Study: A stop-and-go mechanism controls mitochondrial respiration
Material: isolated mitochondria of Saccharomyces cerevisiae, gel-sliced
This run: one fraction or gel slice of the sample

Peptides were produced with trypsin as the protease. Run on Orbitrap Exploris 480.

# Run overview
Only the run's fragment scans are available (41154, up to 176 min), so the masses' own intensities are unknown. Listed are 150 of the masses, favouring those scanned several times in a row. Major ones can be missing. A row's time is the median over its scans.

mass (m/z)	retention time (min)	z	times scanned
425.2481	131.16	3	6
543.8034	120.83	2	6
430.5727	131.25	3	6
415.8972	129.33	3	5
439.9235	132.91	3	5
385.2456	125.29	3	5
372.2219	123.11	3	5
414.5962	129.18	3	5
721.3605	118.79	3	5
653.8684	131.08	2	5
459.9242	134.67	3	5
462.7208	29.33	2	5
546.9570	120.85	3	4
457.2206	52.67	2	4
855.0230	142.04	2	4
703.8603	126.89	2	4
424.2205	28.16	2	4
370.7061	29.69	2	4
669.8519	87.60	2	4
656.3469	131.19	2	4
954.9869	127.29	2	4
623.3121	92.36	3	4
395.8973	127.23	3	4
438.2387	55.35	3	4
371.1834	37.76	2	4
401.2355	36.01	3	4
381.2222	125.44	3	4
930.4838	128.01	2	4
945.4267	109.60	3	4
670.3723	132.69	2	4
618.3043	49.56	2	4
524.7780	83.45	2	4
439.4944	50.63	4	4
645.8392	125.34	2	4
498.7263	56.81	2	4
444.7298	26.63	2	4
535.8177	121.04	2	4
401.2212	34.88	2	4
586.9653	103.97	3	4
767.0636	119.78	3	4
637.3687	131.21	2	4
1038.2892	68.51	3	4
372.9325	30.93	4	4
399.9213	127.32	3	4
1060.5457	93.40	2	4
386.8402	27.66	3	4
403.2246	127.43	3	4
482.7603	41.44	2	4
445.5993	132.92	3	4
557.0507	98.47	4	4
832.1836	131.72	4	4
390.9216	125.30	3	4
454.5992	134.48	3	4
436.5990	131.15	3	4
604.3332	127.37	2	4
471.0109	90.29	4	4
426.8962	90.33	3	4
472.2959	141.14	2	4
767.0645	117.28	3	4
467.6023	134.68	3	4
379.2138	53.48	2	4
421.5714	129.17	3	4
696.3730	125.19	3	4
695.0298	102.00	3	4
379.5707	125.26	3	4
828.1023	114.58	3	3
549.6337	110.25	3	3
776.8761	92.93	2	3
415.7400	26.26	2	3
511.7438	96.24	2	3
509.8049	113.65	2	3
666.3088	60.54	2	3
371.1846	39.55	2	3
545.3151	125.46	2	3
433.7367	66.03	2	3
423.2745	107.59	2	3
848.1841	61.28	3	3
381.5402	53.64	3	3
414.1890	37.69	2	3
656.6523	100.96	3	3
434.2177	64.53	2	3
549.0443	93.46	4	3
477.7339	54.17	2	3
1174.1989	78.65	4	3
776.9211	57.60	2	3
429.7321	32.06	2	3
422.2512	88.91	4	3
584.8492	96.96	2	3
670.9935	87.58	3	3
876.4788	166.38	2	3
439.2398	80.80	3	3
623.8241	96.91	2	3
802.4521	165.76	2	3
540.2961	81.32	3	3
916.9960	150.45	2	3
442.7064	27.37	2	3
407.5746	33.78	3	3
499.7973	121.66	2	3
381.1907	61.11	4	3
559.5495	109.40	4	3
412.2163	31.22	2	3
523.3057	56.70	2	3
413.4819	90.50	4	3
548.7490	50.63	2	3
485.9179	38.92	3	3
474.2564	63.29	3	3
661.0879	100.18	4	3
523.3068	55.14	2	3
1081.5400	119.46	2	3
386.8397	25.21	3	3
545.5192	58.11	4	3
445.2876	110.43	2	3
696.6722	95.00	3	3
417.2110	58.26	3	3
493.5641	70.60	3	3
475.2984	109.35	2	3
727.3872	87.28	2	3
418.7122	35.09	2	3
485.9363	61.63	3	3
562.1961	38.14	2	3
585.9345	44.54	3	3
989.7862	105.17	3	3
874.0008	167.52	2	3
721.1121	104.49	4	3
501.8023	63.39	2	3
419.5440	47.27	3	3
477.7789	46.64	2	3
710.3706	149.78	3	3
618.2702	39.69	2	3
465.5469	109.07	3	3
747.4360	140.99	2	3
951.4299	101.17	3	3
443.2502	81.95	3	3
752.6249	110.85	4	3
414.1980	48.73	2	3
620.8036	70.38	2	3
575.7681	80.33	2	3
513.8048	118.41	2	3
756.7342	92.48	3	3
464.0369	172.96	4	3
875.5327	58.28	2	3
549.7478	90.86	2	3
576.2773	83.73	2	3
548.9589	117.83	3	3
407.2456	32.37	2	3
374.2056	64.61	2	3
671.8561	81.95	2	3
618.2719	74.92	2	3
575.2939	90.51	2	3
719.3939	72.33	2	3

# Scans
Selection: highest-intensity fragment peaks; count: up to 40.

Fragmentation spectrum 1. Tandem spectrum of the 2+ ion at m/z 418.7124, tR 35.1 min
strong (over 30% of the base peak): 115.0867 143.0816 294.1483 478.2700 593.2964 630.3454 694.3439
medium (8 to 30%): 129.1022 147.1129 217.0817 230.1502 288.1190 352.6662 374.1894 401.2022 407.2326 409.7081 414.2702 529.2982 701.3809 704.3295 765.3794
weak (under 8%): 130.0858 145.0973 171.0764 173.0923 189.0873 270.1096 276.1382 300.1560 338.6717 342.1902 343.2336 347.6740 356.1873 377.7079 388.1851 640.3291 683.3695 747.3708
Peak labels: 147.1129 is y1 +K, 294.1483 is y2 +M(+15.99), 407.2326 is y3 +L, 478.2700 is y4 +A, 593.2964 is y5 +D, 694.3439 is y6 +T, 347.6740 is y6^2+, 765.3794 is y7 +A, 143.0816 is b2 +AA, 129.1022 is y1-H2O, 130.0858 is y1-NH3, 230.1502 is y2-CH4SO, 276.1382 is y2-H2O, 343.2336 is y3-CH4SO, 414.2702 is y4-CH4SO, 529.2982 is y5-CH4SO, 630.3454 is y6-CH4SO, 338.6717 is y6-H2O^2+, 701.3809 is y7-CH4SO, 747.3708 is y7-H2O, 374.1894 is y7-H2O^2+, 115.0867 is a2, 409.7081 is precursor-H2O^2+, 145.0973 is int. AT-CO, 173.0923 is int. AT, 189.0873 is int. TD-CO, 217.0817 is int. TD, 270.1096 is int. ATD-H2O, 288.1190 is int. ATD, 300.1560 is int. DAL, 401.2022 is int. TDAL
ID: AATDALM(+15.99)K, confident, 99%

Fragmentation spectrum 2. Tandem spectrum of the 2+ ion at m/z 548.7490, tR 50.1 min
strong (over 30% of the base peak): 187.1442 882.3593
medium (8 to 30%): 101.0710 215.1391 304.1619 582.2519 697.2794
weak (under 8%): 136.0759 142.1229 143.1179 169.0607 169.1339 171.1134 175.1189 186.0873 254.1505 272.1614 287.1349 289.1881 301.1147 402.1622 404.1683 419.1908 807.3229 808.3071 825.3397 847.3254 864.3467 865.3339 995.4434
Peak labels: 175.1189 is y1 +R, 304.1619 is y2 +E, 419.1908 is y3 +D, 582.2519 is y4 +Y, 697.2794 is y5 +D, 825.3397 is y6 +Q, 882.3593 is y7 +G, 995.4434 is y8 +L, 215.1391 is b2 +TL, 272.1614 is b3 +G, 287.1349 is y2-NH3, 402.1622 is y3-NH3, 807.3229 is y6-H2O, 808.3071 is y6-NH3, 404.1683 is y6-H2O^2+, 864.3467 is y7-H2O, 865.3339 is y7-NH3, 254.1505 is b3-H2O, 187.1442 is a2, 143.1179 is int. LG-CO, 171.1134 is int. LG, 186.0873 is int. GQ, 301.1147 is int. GQD, 101.0710 is imm. Q, 136.0759 is imm. Y
ID: TLGQDYDER, confident, 99%

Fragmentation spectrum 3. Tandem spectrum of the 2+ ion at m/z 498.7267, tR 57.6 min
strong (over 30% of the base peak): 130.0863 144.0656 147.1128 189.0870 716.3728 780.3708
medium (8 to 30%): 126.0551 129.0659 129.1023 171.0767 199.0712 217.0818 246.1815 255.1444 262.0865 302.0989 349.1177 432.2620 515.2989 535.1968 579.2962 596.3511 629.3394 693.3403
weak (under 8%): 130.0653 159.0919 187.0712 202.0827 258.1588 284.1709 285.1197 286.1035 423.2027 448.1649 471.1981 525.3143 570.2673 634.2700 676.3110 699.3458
Peak labels: 147.1128 is y1 +K, 246.1815 is y2 +V, 432.2620 is y3 +W, 579.2962 is y4 +M(+15.99), 693.3403 is y5 +N, 780.3708 is y6 +S, 217.0818 is b2 +DT, 129.1023 is y1-H2O, 130.0863 is y1-NH3, 515.2989 is y4-CH4SO, 629.3394 is y5-CH4SO, 676.3110 is y5-NH3, 716.3728 is y6-CH4SO, 199.0712 is b2-H2O, 286.1035 is b3-H2O, 189.0870 is a2, 202.0827 is int. SN, 262.0865 is int. NM(+15.99), 349.1177 is int. SNM(+15.99), 448.1649 is int. NM(+15.99)W, 535.1968 is int. SNM(+15.99)W, 159.0919 is imm. W
ID: DTSNM(+15.99)WVK, confident, 99%

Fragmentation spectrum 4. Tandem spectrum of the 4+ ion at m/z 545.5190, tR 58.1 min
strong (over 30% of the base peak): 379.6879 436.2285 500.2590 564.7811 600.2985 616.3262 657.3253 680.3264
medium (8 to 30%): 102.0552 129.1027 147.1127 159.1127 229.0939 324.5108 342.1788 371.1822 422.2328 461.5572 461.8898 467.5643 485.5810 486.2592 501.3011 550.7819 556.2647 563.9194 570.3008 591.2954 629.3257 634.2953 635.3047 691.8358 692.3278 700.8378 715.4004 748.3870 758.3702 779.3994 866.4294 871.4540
Peak labels: 147.1127 is y1 +K, 680.3264 is y6, 779.3994 is y7 +V, 866.4294 is y8 +S, 629.3257 is b5, 758.3702 is b6 +E, 379.6879 is b6^2+, 871.4540 is b7 +I, 436.2285 is b7^2+, 500.2590 is b8^2+ +Q, 564.7811 is b9^2+ +E, 600.2985 is b10^2+ +A, 657.3253 is b11^2+ +N, 700.8378 is b12^2+ +S, 467.5643 is b12^3+, 129.1027 is y1-H2O, 501.3011 is y5-CH4SO, 616.3262 is y6-CH4SO, 715.4004 is y7-CH4SO, 556.2647 is b9-NH3^2+, 591.2954 is b10-H2O^2+, 691.8358 is b12-H2O^2+, 692.3278 is b12-NH3^2+, 102.0552 is imm. E
ID: HRTPHEIQEANSVDM(+15.99)SALK, confident, 99%

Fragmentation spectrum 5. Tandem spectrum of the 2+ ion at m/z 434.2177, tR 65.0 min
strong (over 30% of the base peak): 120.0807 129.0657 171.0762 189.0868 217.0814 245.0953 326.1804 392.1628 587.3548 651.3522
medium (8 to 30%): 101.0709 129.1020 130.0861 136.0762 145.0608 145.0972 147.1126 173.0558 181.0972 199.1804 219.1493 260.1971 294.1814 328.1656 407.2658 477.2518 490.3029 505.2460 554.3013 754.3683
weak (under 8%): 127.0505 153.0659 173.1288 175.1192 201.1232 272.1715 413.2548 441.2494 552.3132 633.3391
Peak labels: 147.1126 is y1 +K, 260.1971 is y2 +L, 407.2658 is y3 +F, 554.3013 is y4 +M(+15.99), 651.3522 is y5 +P, 326.1804 is y5^2+, 217.0814 is b2 +TD, 129.1020 is y1-H2O, 130.0861 is y1-NH3, 490.3029 is y4-CH4SO, 587.3548 is y5-CH4SO, 294.1814 is y5-CH4SO^2+, 189.0868 is a2, 245.0953 is int. PM(+15.99), 392.1628 is int. PM(+15.99)F, 505.2460 is int. PM(+15.99)FL, 120.0807 is imm. F
ID: TDPM(+15.99)FLK, confident, 99%

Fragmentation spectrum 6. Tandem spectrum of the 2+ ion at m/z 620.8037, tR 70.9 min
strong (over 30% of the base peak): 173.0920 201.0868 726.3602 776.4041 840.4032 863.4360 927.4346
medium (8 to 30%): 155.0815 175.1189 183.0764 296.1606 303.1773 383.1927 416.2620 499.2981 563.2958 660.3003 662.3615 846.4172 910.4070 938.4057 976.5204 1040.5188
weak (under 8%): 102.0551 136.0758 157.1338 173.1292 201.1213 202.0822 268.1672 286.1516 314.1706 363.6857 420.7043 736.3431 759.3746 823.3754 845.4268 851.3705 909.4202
Peak labels: 175.1189 is y1 +R, 303.1773 is y2 +Q, 416.2620 is y3 +I, 563.2958 is y4 +M(+15.99), 726.3602 is y5 +Y, 363.6857 is y5^2+, 840.4032 is y6 +N, 420.7043 is y6^2+, 927.4346 is y7 +S, 1040.5188 is y8 +L, 201.0868 is b2 +EA, 314.1706 is b3 +L, 286.1516 is y2-NH3, 499.2981 is y4-CH4SO, 662.3615 is y5-CH4SO, 776.4041 is y6-CH4SO, 823.3754 is y6-NH3, 863.4360 is y7-CH4SO, 909.4202 is y7-H2O, 910.4070 is y7-NH3, 976.5204 is y8-CH4SO, 183.0764 is b2-H2O, 296.1606 is b3-H2O, 383.1927 is b4-H2O, 660.3003 is b6-H2O, 102.0551 is a1, 173.0920 is a2, 173.1292 is int. LS-CO, 201.1213 is int. LS, 202.0822 is int. SN, 136.0758 is imm. Y
ID: EALSNYM(+15.99)IQR, confident, 99%

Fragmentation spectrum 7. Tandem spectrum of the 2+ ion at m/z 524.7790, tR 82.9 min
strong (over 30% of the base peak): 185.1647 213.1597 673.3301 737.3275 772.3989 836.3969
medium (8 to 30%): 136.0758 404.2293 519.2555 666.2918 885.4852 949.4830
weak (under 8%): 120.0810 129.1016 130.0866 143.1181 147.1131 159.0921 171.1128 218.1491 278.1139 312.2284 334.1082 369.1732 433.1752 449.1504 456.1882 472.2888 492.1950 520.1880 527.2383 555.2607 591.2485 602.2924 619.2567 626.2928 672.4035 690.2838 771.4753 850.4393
Peak labels: 147.1131 is y1 +K, 218.1491 is y2 +A, 404.2293 is y3 +W, 519.2555 is y4 +D, 666.2918 is y5 +M(+15.99), 737.3275 is y6 +A, 836.3969 is y7 +V, 949.4830 is y8 +L, 213.1597 is b2 +VL, 312.2284 is b3 +V, 129.1016 is y1-H2O, 130.0866 is y1-NH3, 602.2924 is y5-CH4SO, 673.3301 is y6-CH4SO, 772.3989 is y7-CH4SO, 885.4852 is y8-CH4SO, 185.1647 is a2, 143.1181 is int. VA-CO, 171.1128 is int. VA, 334.1082 is int. AM(+15.99)D, 433.1752 is int. VAM(+15.99)D, 449.1504 is int. M(+15.99)DW, 520.1880 is int. AM(+15.99)DW, 159.0921 is imm. W
ID: VLVAM(+15.99)DWAK, confident, 99%

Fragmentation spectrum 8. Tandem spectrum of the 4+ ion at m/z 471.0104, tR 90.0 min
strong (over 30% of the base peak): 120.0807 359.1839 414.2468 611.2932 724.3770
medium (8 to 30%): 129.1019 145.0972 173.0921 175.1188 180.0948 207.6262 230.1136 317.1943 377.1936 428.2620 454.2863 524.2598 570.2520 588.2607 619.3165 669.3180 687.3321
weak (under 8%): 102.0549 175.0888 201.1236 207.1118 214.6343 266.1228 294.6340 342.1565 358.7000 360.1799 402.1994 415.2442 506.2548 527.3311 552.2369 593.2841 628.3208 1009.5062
Peak labels: 175.1188 is y1 +R, 317.1943 is y3 +AA, 414.2468 is y4 +P, 207.6262 is y4^2+, 527.3311 is y5 +L, 173.0921 is b2 +TA, 628.3208 is b11^2+, 619.3165 is b11-H2O^2+, 145.0972 is a2, 102.0549 is imm. E, 120.0807 is imm. F
ID: TAFKPHE(+14.02)LTESVLPAAR, unlikely, 20%; else TAFKPHELTE(+14.02)SVLPAAR, unlikely, 15%
The site of the modification is ambiguous.

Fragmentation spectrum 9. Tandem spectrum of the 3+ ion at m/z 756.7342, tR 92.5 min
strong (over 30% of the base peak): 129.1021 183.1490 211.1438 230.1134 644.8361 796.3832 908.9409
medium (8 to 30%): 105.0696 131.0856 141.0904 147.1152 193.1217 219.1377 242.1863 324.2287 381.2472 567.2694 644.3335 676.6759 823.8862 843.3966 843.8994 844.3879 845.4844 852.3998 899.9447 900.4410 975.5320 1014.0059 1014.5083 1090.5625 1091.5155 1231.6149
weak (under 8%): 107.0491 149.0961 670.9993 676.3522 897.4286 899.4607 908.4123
Peak labels: 230.1134 is y2 +PN, 796.3832 is y7, 897.4286 is y8 +T, 1091.5155 is y9 +H(+57.02), 823.8862 is y14^2+, 852.3998 is y15^2+ +G, 908.9409 is y16^2+ +L, 1014.0059 is y18^2+ +PL, 242.1863 is b2 +KI, 843.3966 is y15-H2O^2+, 324.2287 is int. IPL, 381.2472 is int. PLLG, 843.8994 is y15-H2O^2+ iso1
ID: KIPLLGPTLEDH(+57.02)TPPEDKPN, unlikely, 30%

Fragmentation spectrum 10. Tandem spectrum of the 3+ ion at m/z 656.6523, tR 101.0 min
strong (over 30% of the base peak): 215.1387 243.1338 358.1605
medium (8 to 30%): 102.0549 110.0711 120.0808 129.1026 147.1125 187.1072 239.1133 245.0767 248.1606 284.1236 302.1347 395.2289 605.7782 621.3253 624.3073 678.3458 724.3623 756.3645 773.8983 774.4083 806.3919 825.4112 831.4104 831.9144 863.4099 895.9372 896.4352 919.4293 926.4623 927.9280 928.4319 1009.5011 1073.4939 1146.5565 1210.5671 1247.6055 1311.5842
Peak labels: 147.1125 is y1 +K, 248.1606 is y2 +T, 395.2289 is y3 +F, 621.3253 is y5 +PE, 678.3458 is y6 +G, 825.4112 is y7 +F, 926.4623 is y8 +T, 1073.4939 is y9 +M(+15.99), 1210.5671 is y10 +H, 605.7782 is y10^2+, 756.3645 is y13^2+ +SIT, 863.4099 is y15^2+ +DV, 927.9280 is y16^2+ +E, 243.1338 is b2 +LE, 358.1605 is b3 +D, 129.1026 is y1-H2O, 1009.5011 is y9-CH4SO, 1146.5565 is y10-CH4SO, 1247.6055 is y11-CH4SO, 724.3623 is y13-CH4SO^2+, 831.4104 is y15-CH4SO^2+, 895.9372 is y16-CH4SO^2+, 215.1387 is a2, 187.1072 is int. VS, 239.1133 is int. TH, 245.0767 is int. ED, 284.1236 is int. GPE, 302.1347 is int. DVS, 102.0549 is imm. E, 110.0711 is imm. H, 120.0808 is imm. F, 831.9144 is y15-CH4SO^2+ iso1, 896.4352 is y16-CH4SO^2+ iso1, 928.4319 is y16^2+ iso1
ID: LEDVSITHM(+15.99)TFGPEFTK, confident, 99%

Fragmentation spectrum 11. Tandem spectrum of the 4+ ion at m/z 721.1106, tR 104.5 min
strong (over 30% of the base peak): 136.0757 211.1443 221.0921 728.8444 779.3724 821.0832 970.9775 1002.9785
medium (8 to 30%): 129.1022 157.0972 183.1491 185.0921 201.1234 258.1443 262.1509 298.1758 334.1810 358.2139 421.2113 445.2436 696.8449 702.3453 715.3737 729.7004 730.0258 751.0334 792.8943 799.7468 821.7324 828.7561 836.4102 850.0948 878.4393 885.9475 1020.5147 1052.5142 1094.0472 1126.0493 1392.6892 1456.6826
Peak labels: 262.1509 is y2 +SR, 779.3724 is y6, 878.4393 is y7 +V, 1456.6826 is y12, 728.8444 is y12^2+, 792.8943 is y13^2+ +K, 836.4102 is y14^2+ +S, 885.9475 is y15^2+ +V, 1002.9785 is y17^2+ +SM(+15.99), 1052.5142 is y18^2+ +V, 1126.0493 is y19^2+ +F, 751.0334 is y19^3+, 821.0832 is y21^3+ +PL, 850.0948 is y22^3+ +S, 221.0921 is b2 +YG, 334.1810 is b3 +I, 421.2113 is b4 +S, 715.3737 is y6-CH4SO, 1392.6892 is y12-CH4SO, 696.8449 is y12-CH4SO^2+, 970.9775 is y17-CH4SO^2+, 1020.5147 is y18-CH4SO^2+, 1094.0472 is y19-CH4SO^2+, 157.0972 is int. SP-CO, 183.1491 is int. PL-CO, 185.0921 is int. SP, 201.1234 is int. IS, 211.1443 is int. PL, 258.1443 is int. GIS, 298.1758 is int. ISP, 358.2139 is int. PLF, 445.2436 is int. SPLF, 136.0757 is imm. Y
ID: YGISPLFVSM(+15.99)VSKPSEQHVQIM(+15.99)ESR, confident, 99%

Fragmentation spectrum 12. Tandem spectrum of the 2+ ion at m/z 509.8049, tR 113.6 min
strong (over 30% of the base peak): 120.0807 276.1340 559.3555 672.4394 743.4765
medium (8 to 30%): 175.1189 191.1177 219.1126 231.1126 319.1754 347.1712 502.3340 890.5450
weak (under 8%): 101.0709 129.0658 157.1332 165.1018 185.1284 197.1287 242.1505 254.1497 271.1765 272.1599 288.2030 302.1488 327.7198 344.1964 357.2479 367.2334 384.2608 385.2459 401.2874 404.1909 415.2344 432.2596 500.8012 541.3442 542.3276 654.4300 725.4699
Peak labels: 175.1189 is y1 +R, 288.2030 is y2 +I, 401.2874 is y3 +L, 502.3340 is y4 +T, 559.3555 is y5 +G, 672.4394 is y6 +I, 743.4765 is y7 +A, 890.5450 is y8 +F, 129.0658 is b2 +GA, 276.1340 is b3 +F, 347.1712 is b4 +A, 271.1765 is y2-NH3, 384.2608 is y3-NH3, 541.3442 is y5-H2O, 542.3276 is y5-NH3, 654.4300 is y6-H2O, 327.7198 is y6-H2O^2+, 725.4699 is y7-H2O, 101.0709 is a2, 319.1754 is a4, 500.8012 is precursor-H2O^2+, 157.1332 is int. AI-CO, 185.1284 is int. AI, 191.1177 is int. AF-CO, 219.1126 is int. AF, 242.1505 is int. AIG, 254.1497 is int. IGT-H2O, 272.1599 is int. IGT, 385.2459 is int. IGTL, 120.0807 is imm. F
ID: GAFAIGTLIR, confident, 99%

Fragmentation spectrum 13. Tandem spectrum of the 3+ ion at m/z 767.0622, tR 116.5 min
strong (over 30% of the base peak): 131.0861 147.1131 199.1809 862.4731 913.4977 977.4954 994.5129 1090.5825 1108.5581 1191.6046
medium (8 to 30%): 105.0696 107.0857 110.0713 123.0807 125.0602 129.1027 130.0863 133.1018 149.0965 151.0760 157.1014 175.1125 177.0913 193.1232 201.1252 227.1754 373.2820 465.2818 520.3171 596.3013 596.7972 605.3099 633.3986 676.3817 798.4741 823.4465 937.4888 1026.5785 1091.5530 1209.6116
Peak labels: 147.1131 is y1 +K, 373.2820 is y3 +LI, 520.3171 is y4 +M(+15.99), 633.3986 is y5 +I, 862.4731 is y7 +ND, 977.4954 is y8 +D, 1090.5825 is y9 +L, 227.1754 is b2 +II, 465.2818 is b4 +TH, 676.3817 is b6 +PN, 823.4465 is b7 +F, 937.4888 is b8 +N, 994.5129 is b9 +G, 1108.5581 is b10 +N, 1209.6116 is b11 +T, 605.3099 is b11^2+, 129.1027 is y1-H2O, 130.0863 is y1-NH3, 798.4741 is y7-CH4SO, 913.4977 is y8-CH4SO, 1026.5785 is y9-CH4SO, 1191.6046 is b11-H2O, 596.3013 is b11-H2O^2+, 596.7972 is b11-NH3^2+, 199.1809 is a2, 110.0713 is imm. H
ID: IITHPNFNGNTLDNDIM(+15.99)LIK, confident, 99%

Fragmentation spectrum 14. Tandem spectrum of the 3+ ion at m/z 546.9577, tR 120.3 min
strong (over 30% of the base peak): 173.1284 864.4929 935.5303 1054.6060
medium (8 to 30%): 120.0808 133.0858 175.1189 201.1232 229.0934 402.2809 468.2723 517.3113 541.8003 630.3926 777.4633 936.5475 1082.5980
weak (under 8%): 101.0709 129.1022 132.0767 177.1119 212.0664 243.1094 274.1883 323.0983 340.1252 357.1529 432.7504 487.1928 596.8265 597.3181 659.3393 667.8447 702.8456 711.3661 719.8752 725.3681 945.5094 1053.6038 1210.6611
Peak labels: 175.1189 is y1 +R, 274.1883 is y2 +V, 402.2809 is y3 +K, 517.3113 is y4 +D, 630.3926 is y5 +I, 777.4633 is y6 +F, 864.4929 is y7 +S, 432.7504 is y7^2+, 935.5303 is y8 +A, 468.2723 is y8^2+, 1082.5980 is y9 +F, 541.8003 is y9^2+, 1210.6611 is y10 +Q, 719.8752 is y12^2+ +NN, 201.1232 is b2 +SL, 596.8265 is y10-H2O^2+, 597.3181 is y10-NH3^2+, 711.3661 is y12-NH3^2+, 173.1284 is a2, 229.0934 is int. NN, 243.1094 is int. NQ, 357.1529 is int. NNQ, 101.0709 is imm. Q, 120.0808 is imm. F
ID: SLNNQFASFIDKVR, confident, 99%

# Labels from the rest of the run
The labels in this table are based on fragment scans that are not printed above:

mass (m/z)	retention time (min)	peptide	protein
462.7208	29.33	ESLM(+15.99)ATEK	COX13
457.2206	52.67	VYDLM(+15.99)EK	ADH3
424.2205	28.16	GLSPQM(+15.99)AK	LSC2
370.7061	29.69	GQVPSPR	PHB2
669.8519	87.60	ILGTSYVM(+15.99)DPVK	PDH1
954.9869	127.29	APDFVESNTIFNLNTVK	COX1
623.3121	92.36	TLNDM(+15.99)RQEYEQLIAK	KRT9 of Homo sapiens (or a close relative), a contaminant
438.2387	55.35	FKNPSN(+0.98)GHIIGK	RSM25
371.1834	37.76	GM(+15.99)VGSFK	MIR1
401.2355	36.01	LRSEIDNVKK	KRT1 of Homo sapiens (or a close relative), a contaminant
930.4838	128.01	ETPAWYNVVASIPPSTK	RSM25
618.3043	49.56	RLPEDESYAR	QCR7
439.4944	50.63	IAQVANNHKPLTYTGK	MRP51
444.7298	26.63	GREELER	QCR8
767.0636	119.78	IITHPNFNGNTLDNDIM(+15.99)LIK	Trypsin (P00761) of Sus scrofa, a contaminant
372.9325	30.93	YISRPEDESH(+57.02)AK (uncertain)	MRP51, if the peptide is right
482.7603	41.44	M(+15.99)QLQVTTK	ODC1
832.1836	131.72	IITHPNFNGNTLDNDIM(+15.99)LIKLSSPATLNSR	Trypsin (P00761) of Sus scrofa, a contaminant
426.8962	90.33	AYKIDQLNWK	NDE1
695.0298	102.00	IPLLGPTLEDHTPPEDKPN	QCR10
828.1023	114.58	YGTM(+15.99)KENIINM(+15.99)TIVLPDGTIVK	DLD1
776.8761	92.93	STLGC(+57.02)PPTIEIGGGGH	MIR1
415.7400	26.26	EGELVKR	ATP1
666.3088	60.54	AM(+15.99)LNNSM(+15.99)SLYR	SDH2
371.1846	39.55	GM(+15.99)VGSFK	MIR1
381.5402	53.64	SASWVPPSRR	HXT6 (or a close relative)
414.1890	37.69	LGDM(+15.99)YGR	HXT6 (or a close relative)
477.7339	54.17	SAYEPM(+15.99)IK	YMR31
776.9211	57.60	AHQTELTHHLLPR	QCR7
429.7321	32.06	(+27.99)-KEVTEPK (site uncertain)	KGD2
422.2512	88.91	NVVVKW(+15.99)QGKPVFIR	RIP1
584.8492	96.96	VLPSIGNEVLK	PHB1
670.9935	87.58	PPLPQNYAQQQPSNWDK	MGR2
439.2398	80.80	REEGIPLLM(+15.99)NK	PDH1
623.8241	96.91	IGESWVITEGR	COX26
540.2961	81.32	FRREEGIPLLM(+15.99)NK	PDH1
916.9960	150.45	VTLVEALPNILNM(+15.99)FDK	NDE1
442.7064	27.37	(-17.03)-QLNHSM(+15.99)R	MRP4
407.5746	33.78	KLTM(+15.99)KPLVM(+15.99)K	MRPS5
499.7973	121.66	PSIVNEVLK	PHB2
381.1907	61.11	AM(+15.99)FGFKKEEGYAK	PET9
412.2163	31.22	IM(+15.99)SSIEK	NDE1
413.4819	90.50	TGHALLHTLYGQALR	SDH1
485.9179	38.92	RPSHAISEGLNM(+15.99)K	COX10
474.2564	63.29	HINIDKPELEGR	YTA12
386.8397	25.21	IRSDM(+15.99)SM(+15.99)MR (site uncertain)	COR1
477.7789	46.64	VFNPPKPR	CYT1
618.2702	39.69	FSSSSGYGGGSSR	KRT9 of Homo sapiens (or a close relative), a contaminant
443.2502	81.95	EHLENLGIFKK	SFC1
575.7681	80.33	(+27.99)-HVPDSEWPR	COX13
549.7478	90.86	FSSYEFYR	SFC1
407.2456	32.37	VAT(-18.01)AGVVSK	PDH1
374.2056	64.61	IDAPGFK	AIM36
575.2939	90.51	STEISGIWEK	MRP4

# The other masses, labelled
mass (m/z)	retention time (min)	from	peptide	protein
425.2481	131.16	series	likely a PEG-type polymer or detergent, in a series 44.026 Da apart in neutral mass	-
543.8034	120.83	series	likely a PEG-type polymer or detergent, in a series 44.026 Da apart in neutral mass	-
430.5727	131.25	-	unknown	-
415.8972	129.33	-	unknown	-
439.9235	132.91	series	likely a PEG-type polymer or detergent, in a series 44.026 Da apart in neutral mass	-
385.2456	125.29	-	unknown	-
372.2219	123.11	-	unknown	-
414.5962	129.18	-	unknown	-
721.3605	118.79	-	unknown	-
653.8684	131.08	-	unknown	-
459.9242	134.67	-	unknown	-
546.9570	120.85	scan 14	SLNNQFASFIDKVR	KRT1 of Homo sapiens (or a close relative), a contaminant
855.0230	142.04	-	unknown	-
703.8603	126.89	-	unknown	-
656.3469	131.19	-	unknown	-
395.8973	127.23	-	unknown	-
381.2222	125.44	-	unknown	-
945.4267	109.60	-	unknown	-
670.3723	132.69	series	likely a PEG-type polymer or detergent, in a series 44.026 Da apart in neutral mass	-
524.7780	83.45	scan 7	VLVAM(+15.99)DWAK	NDE1
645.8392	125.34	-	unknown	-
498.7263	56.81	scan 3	DTSNM(+15.99)WVK	COX13
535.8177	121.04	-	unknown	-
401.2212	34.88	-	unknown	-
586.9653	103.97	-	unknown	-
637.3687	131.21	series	likely a PEG-type polymer or detergent, in a series 44.026 Da apart in neutral mass	-
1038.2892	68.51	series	likely a PEG-type polymer or detergent, in a series 44.026 Da apart in neutral mass	-
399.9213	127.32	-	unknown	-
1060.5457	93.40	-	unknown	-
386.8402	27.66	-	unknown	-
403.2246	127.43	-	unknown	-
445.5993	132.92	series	likely a PEG-type polymer or detergent, in a series 44.026 Da apart in neutral mass	-
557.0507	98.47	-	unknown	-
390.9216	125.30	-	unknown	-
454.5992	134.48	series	likely a PEG-type polymer or detergent, in a series 44.026 Da apart in neutral mass	-
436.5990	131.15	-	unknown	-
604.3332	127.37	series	likely a PEG-type polymer or detergent, in a series 44.026 Da apart in neutral mass	-
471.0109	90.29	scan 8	TAFKPHE(+14.02)LTESVLPAAR (only a guess)	QCR2, if the peptide is right
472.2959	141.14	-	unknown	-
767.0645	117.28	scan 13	IITHPNFNGNTLDNDIM(+15.99)LIK	Trypsin (P00761) of Sus scrofa, a contaminant
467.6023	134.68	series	likely a PEG-type polymer or detergent, in a series 44.026 Da apart in neutral mass	-
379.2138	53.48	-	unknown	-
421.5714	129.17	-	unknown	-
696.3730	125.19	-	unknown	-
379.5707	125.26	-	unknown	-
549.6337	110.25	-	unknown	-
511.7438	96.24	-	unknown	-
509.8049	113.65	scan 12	GAFAIGTLIR	PDH1
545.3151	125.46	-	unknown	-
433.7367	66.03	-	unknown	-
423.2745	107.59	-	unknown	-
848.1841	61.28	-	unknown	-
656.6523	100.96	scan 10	LEDVSITHM(+15.99)TFGPEFTK	PHB1
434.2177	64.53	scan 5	TDPM(+15.99)FLK	YME2
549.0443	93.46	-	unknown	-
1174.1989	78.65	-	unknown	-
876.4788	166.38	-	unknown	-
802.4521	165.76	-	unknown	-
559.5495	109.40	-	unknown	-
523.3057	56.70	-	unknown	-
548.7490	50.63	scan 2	TLGQDYDER	PHB2
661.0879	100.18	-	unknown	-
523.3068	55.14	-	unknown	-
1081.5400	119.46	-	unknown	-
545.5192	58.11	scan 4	HRTPHEIQEANSVDM(+15.99)SALK	RIP1
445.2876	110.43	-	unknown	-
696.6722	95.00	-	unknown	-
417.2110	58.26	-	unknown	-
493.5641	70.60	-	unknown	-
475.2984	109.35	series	likely a PEG-type polymer or detergent, in a series 44.026 Da apart in neutral mass	-
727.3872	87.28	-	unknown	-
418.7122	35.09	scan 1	AATDALM(+15.99)K	MRPL3
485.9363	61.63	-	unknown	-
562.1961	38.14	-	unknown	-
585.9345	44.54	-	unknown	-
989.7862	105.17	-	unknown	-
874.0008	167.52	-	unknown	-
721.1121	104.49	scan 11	YGISPLFVSM(+15.99)VSKPSEQHVQIM(+15.99)ESR	MRPL20
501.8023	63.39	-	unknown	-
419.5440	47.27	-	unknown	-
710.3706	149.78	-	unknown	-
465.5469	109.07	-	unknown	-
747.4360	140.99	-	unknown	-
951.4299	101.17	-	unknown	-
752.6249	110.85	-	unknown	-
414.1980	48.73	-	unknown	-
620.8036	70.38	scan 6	EALSNYM(+15.99)IQR	MIC60
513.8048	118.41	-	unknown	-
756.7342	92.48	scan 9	KIPLLGPTLEDH(+57.02)TPPEDKPN (only a guess)	QCR10, if the peptide is right
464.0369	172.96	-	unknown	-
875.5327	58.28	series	likely a PEG-type polymer or detergent, in a series 44.026 Da apart in neutral mass	-
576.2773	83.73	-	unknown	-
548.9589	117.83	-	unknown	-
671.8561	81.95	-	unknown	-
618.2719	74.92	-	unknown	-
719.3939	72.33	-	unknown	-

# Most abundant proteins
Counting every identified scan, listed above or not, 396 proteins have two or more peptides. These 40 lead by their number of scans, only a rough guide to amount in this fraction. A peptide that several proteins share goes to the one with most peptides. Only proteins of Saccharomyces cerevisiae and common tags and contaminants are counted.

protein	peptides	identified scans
ADP,ATP carrier protein 2 (PET9, P18239)	100	539
Cytochrome b-c1 complex subunit 2, mitochondrial (QCR2, P07257)	104	472
Dihydrolipoyllysine-residue succinyltransferase component of 2-oxoglutarate dehydrogenase complex, mitochondrial (KGD2, P19262)	75	332
Cytochrome b-c1 complex subunit 1, mitochondrial (COR1, P07256)	84	325
Probable 2-methylcitrate dehydratase (PDH1, Q12428)	68	248
Cytochrome b-c1 complex subunit 7, mitochondrial (QCR7, P00128)	25	228
Cytochrome c1, heme protein, mitochondrial (CYT1, P07143)	31	209
Mitochondrial inner membrane m-AAA protease component YTA12 (YTA12, P40341)	73	205
Cytochrome b-c1 complex subunit Rieske, mitochondrial (RIP1, P08067)	35	182
ATP synthase subunit beta, mitochondrial (ATP2, P00830)	52	176
External NADH-ubiquinone oxidoreductase 1, mitochondrial (NDE1, P40215)	58	174
ATP synthase subunit alpha, mitochondrial (ATP1, P07251)	51	174
D-lactate dehydrogenase [cytochrome] 1, mitochondrial (DLD1, P32891)	58	160
Prohibitin-2 (PHB2, P50085)	47	159
Succinate/fumarate mitochondrial transporter (SFC1, P33303)	32	151
Keratin, type II cytoskeletal 1 (KRT1, P04264, Homo sapiens), a common contaminant	54	146
2-oxoglutarate dehydrogenase, mitochondrial (KGD1, P20967)	58	144
Prohibitin-1 (PHB1, P40961)	38	141
Cytochrome c oxidase subunit 13, mitochondrial (COX13, P32799)	21	140
Fatty acid synthase subunit alpha (FAS2, P19097)	87	122
Small ribosomal subunit protein bS1m (MRP51, Q02950)	46	122
Trypsin (P00761, Sus scrofa), a common contaminant	15	121
Mitochondrial phosphate carrier protein (MIR1, P23641)	34	107
Keratin, type I cytoskeletal 9 (KRT9, P35527, Homo sapiens), a common contaminant	35	105
Cytochrome c oxidase subunit 4, mitochondrial (COX4, P04037)	27	105
Cytochrome c oxidase subunit 5A, mitochondrial (COX5A, P00424)	29	103
Mitochondrial 2-oxodicarboxylate carrier 1 (ODC1, Q03028)	32	100
Small ribosomal subunit protein uS2m (MRP4, P32902)	34	99
Cytochrome b-c1 complex subunit 10, mitochondrial (QCR10, P37299)	14	96
Cytochrome c oxidase subunit 2 (COX2, P00410)	20	92
Alcohol dehydrogenase 3, mitochondrial (ADH3, P07246)	32	90
Small ribosomal subunit protein mS23 (RSM25, P40496)	23	89
Small ribosomal subunit protein mS43 (MRP1, P10662)	26	86
Plasma membrane ATPase 1 (PMA1, P05030)	39	84
Large ribosomal subunit protein mL44 (MRPL3, P36516)	31	83
Small ribosomal subunit protein uS9m (MRPS9, P38120)	27	83
Mitochondrial inner membrane m-AAA protease component YTA10 (AFG3, P39925)	34	82
Rotenone-insensitive NADH-ubiquinone oxidoreductase, mitochondrial (NDI1, P32340)	34	79
Succinate dehydrogenase [ubiquinone] flavoprotein subunit, mitochondrial (SDH1, Q00711)	35	78
Alanine--glyoxylate aminotransferase 1 (AGX1, P43567)	27	76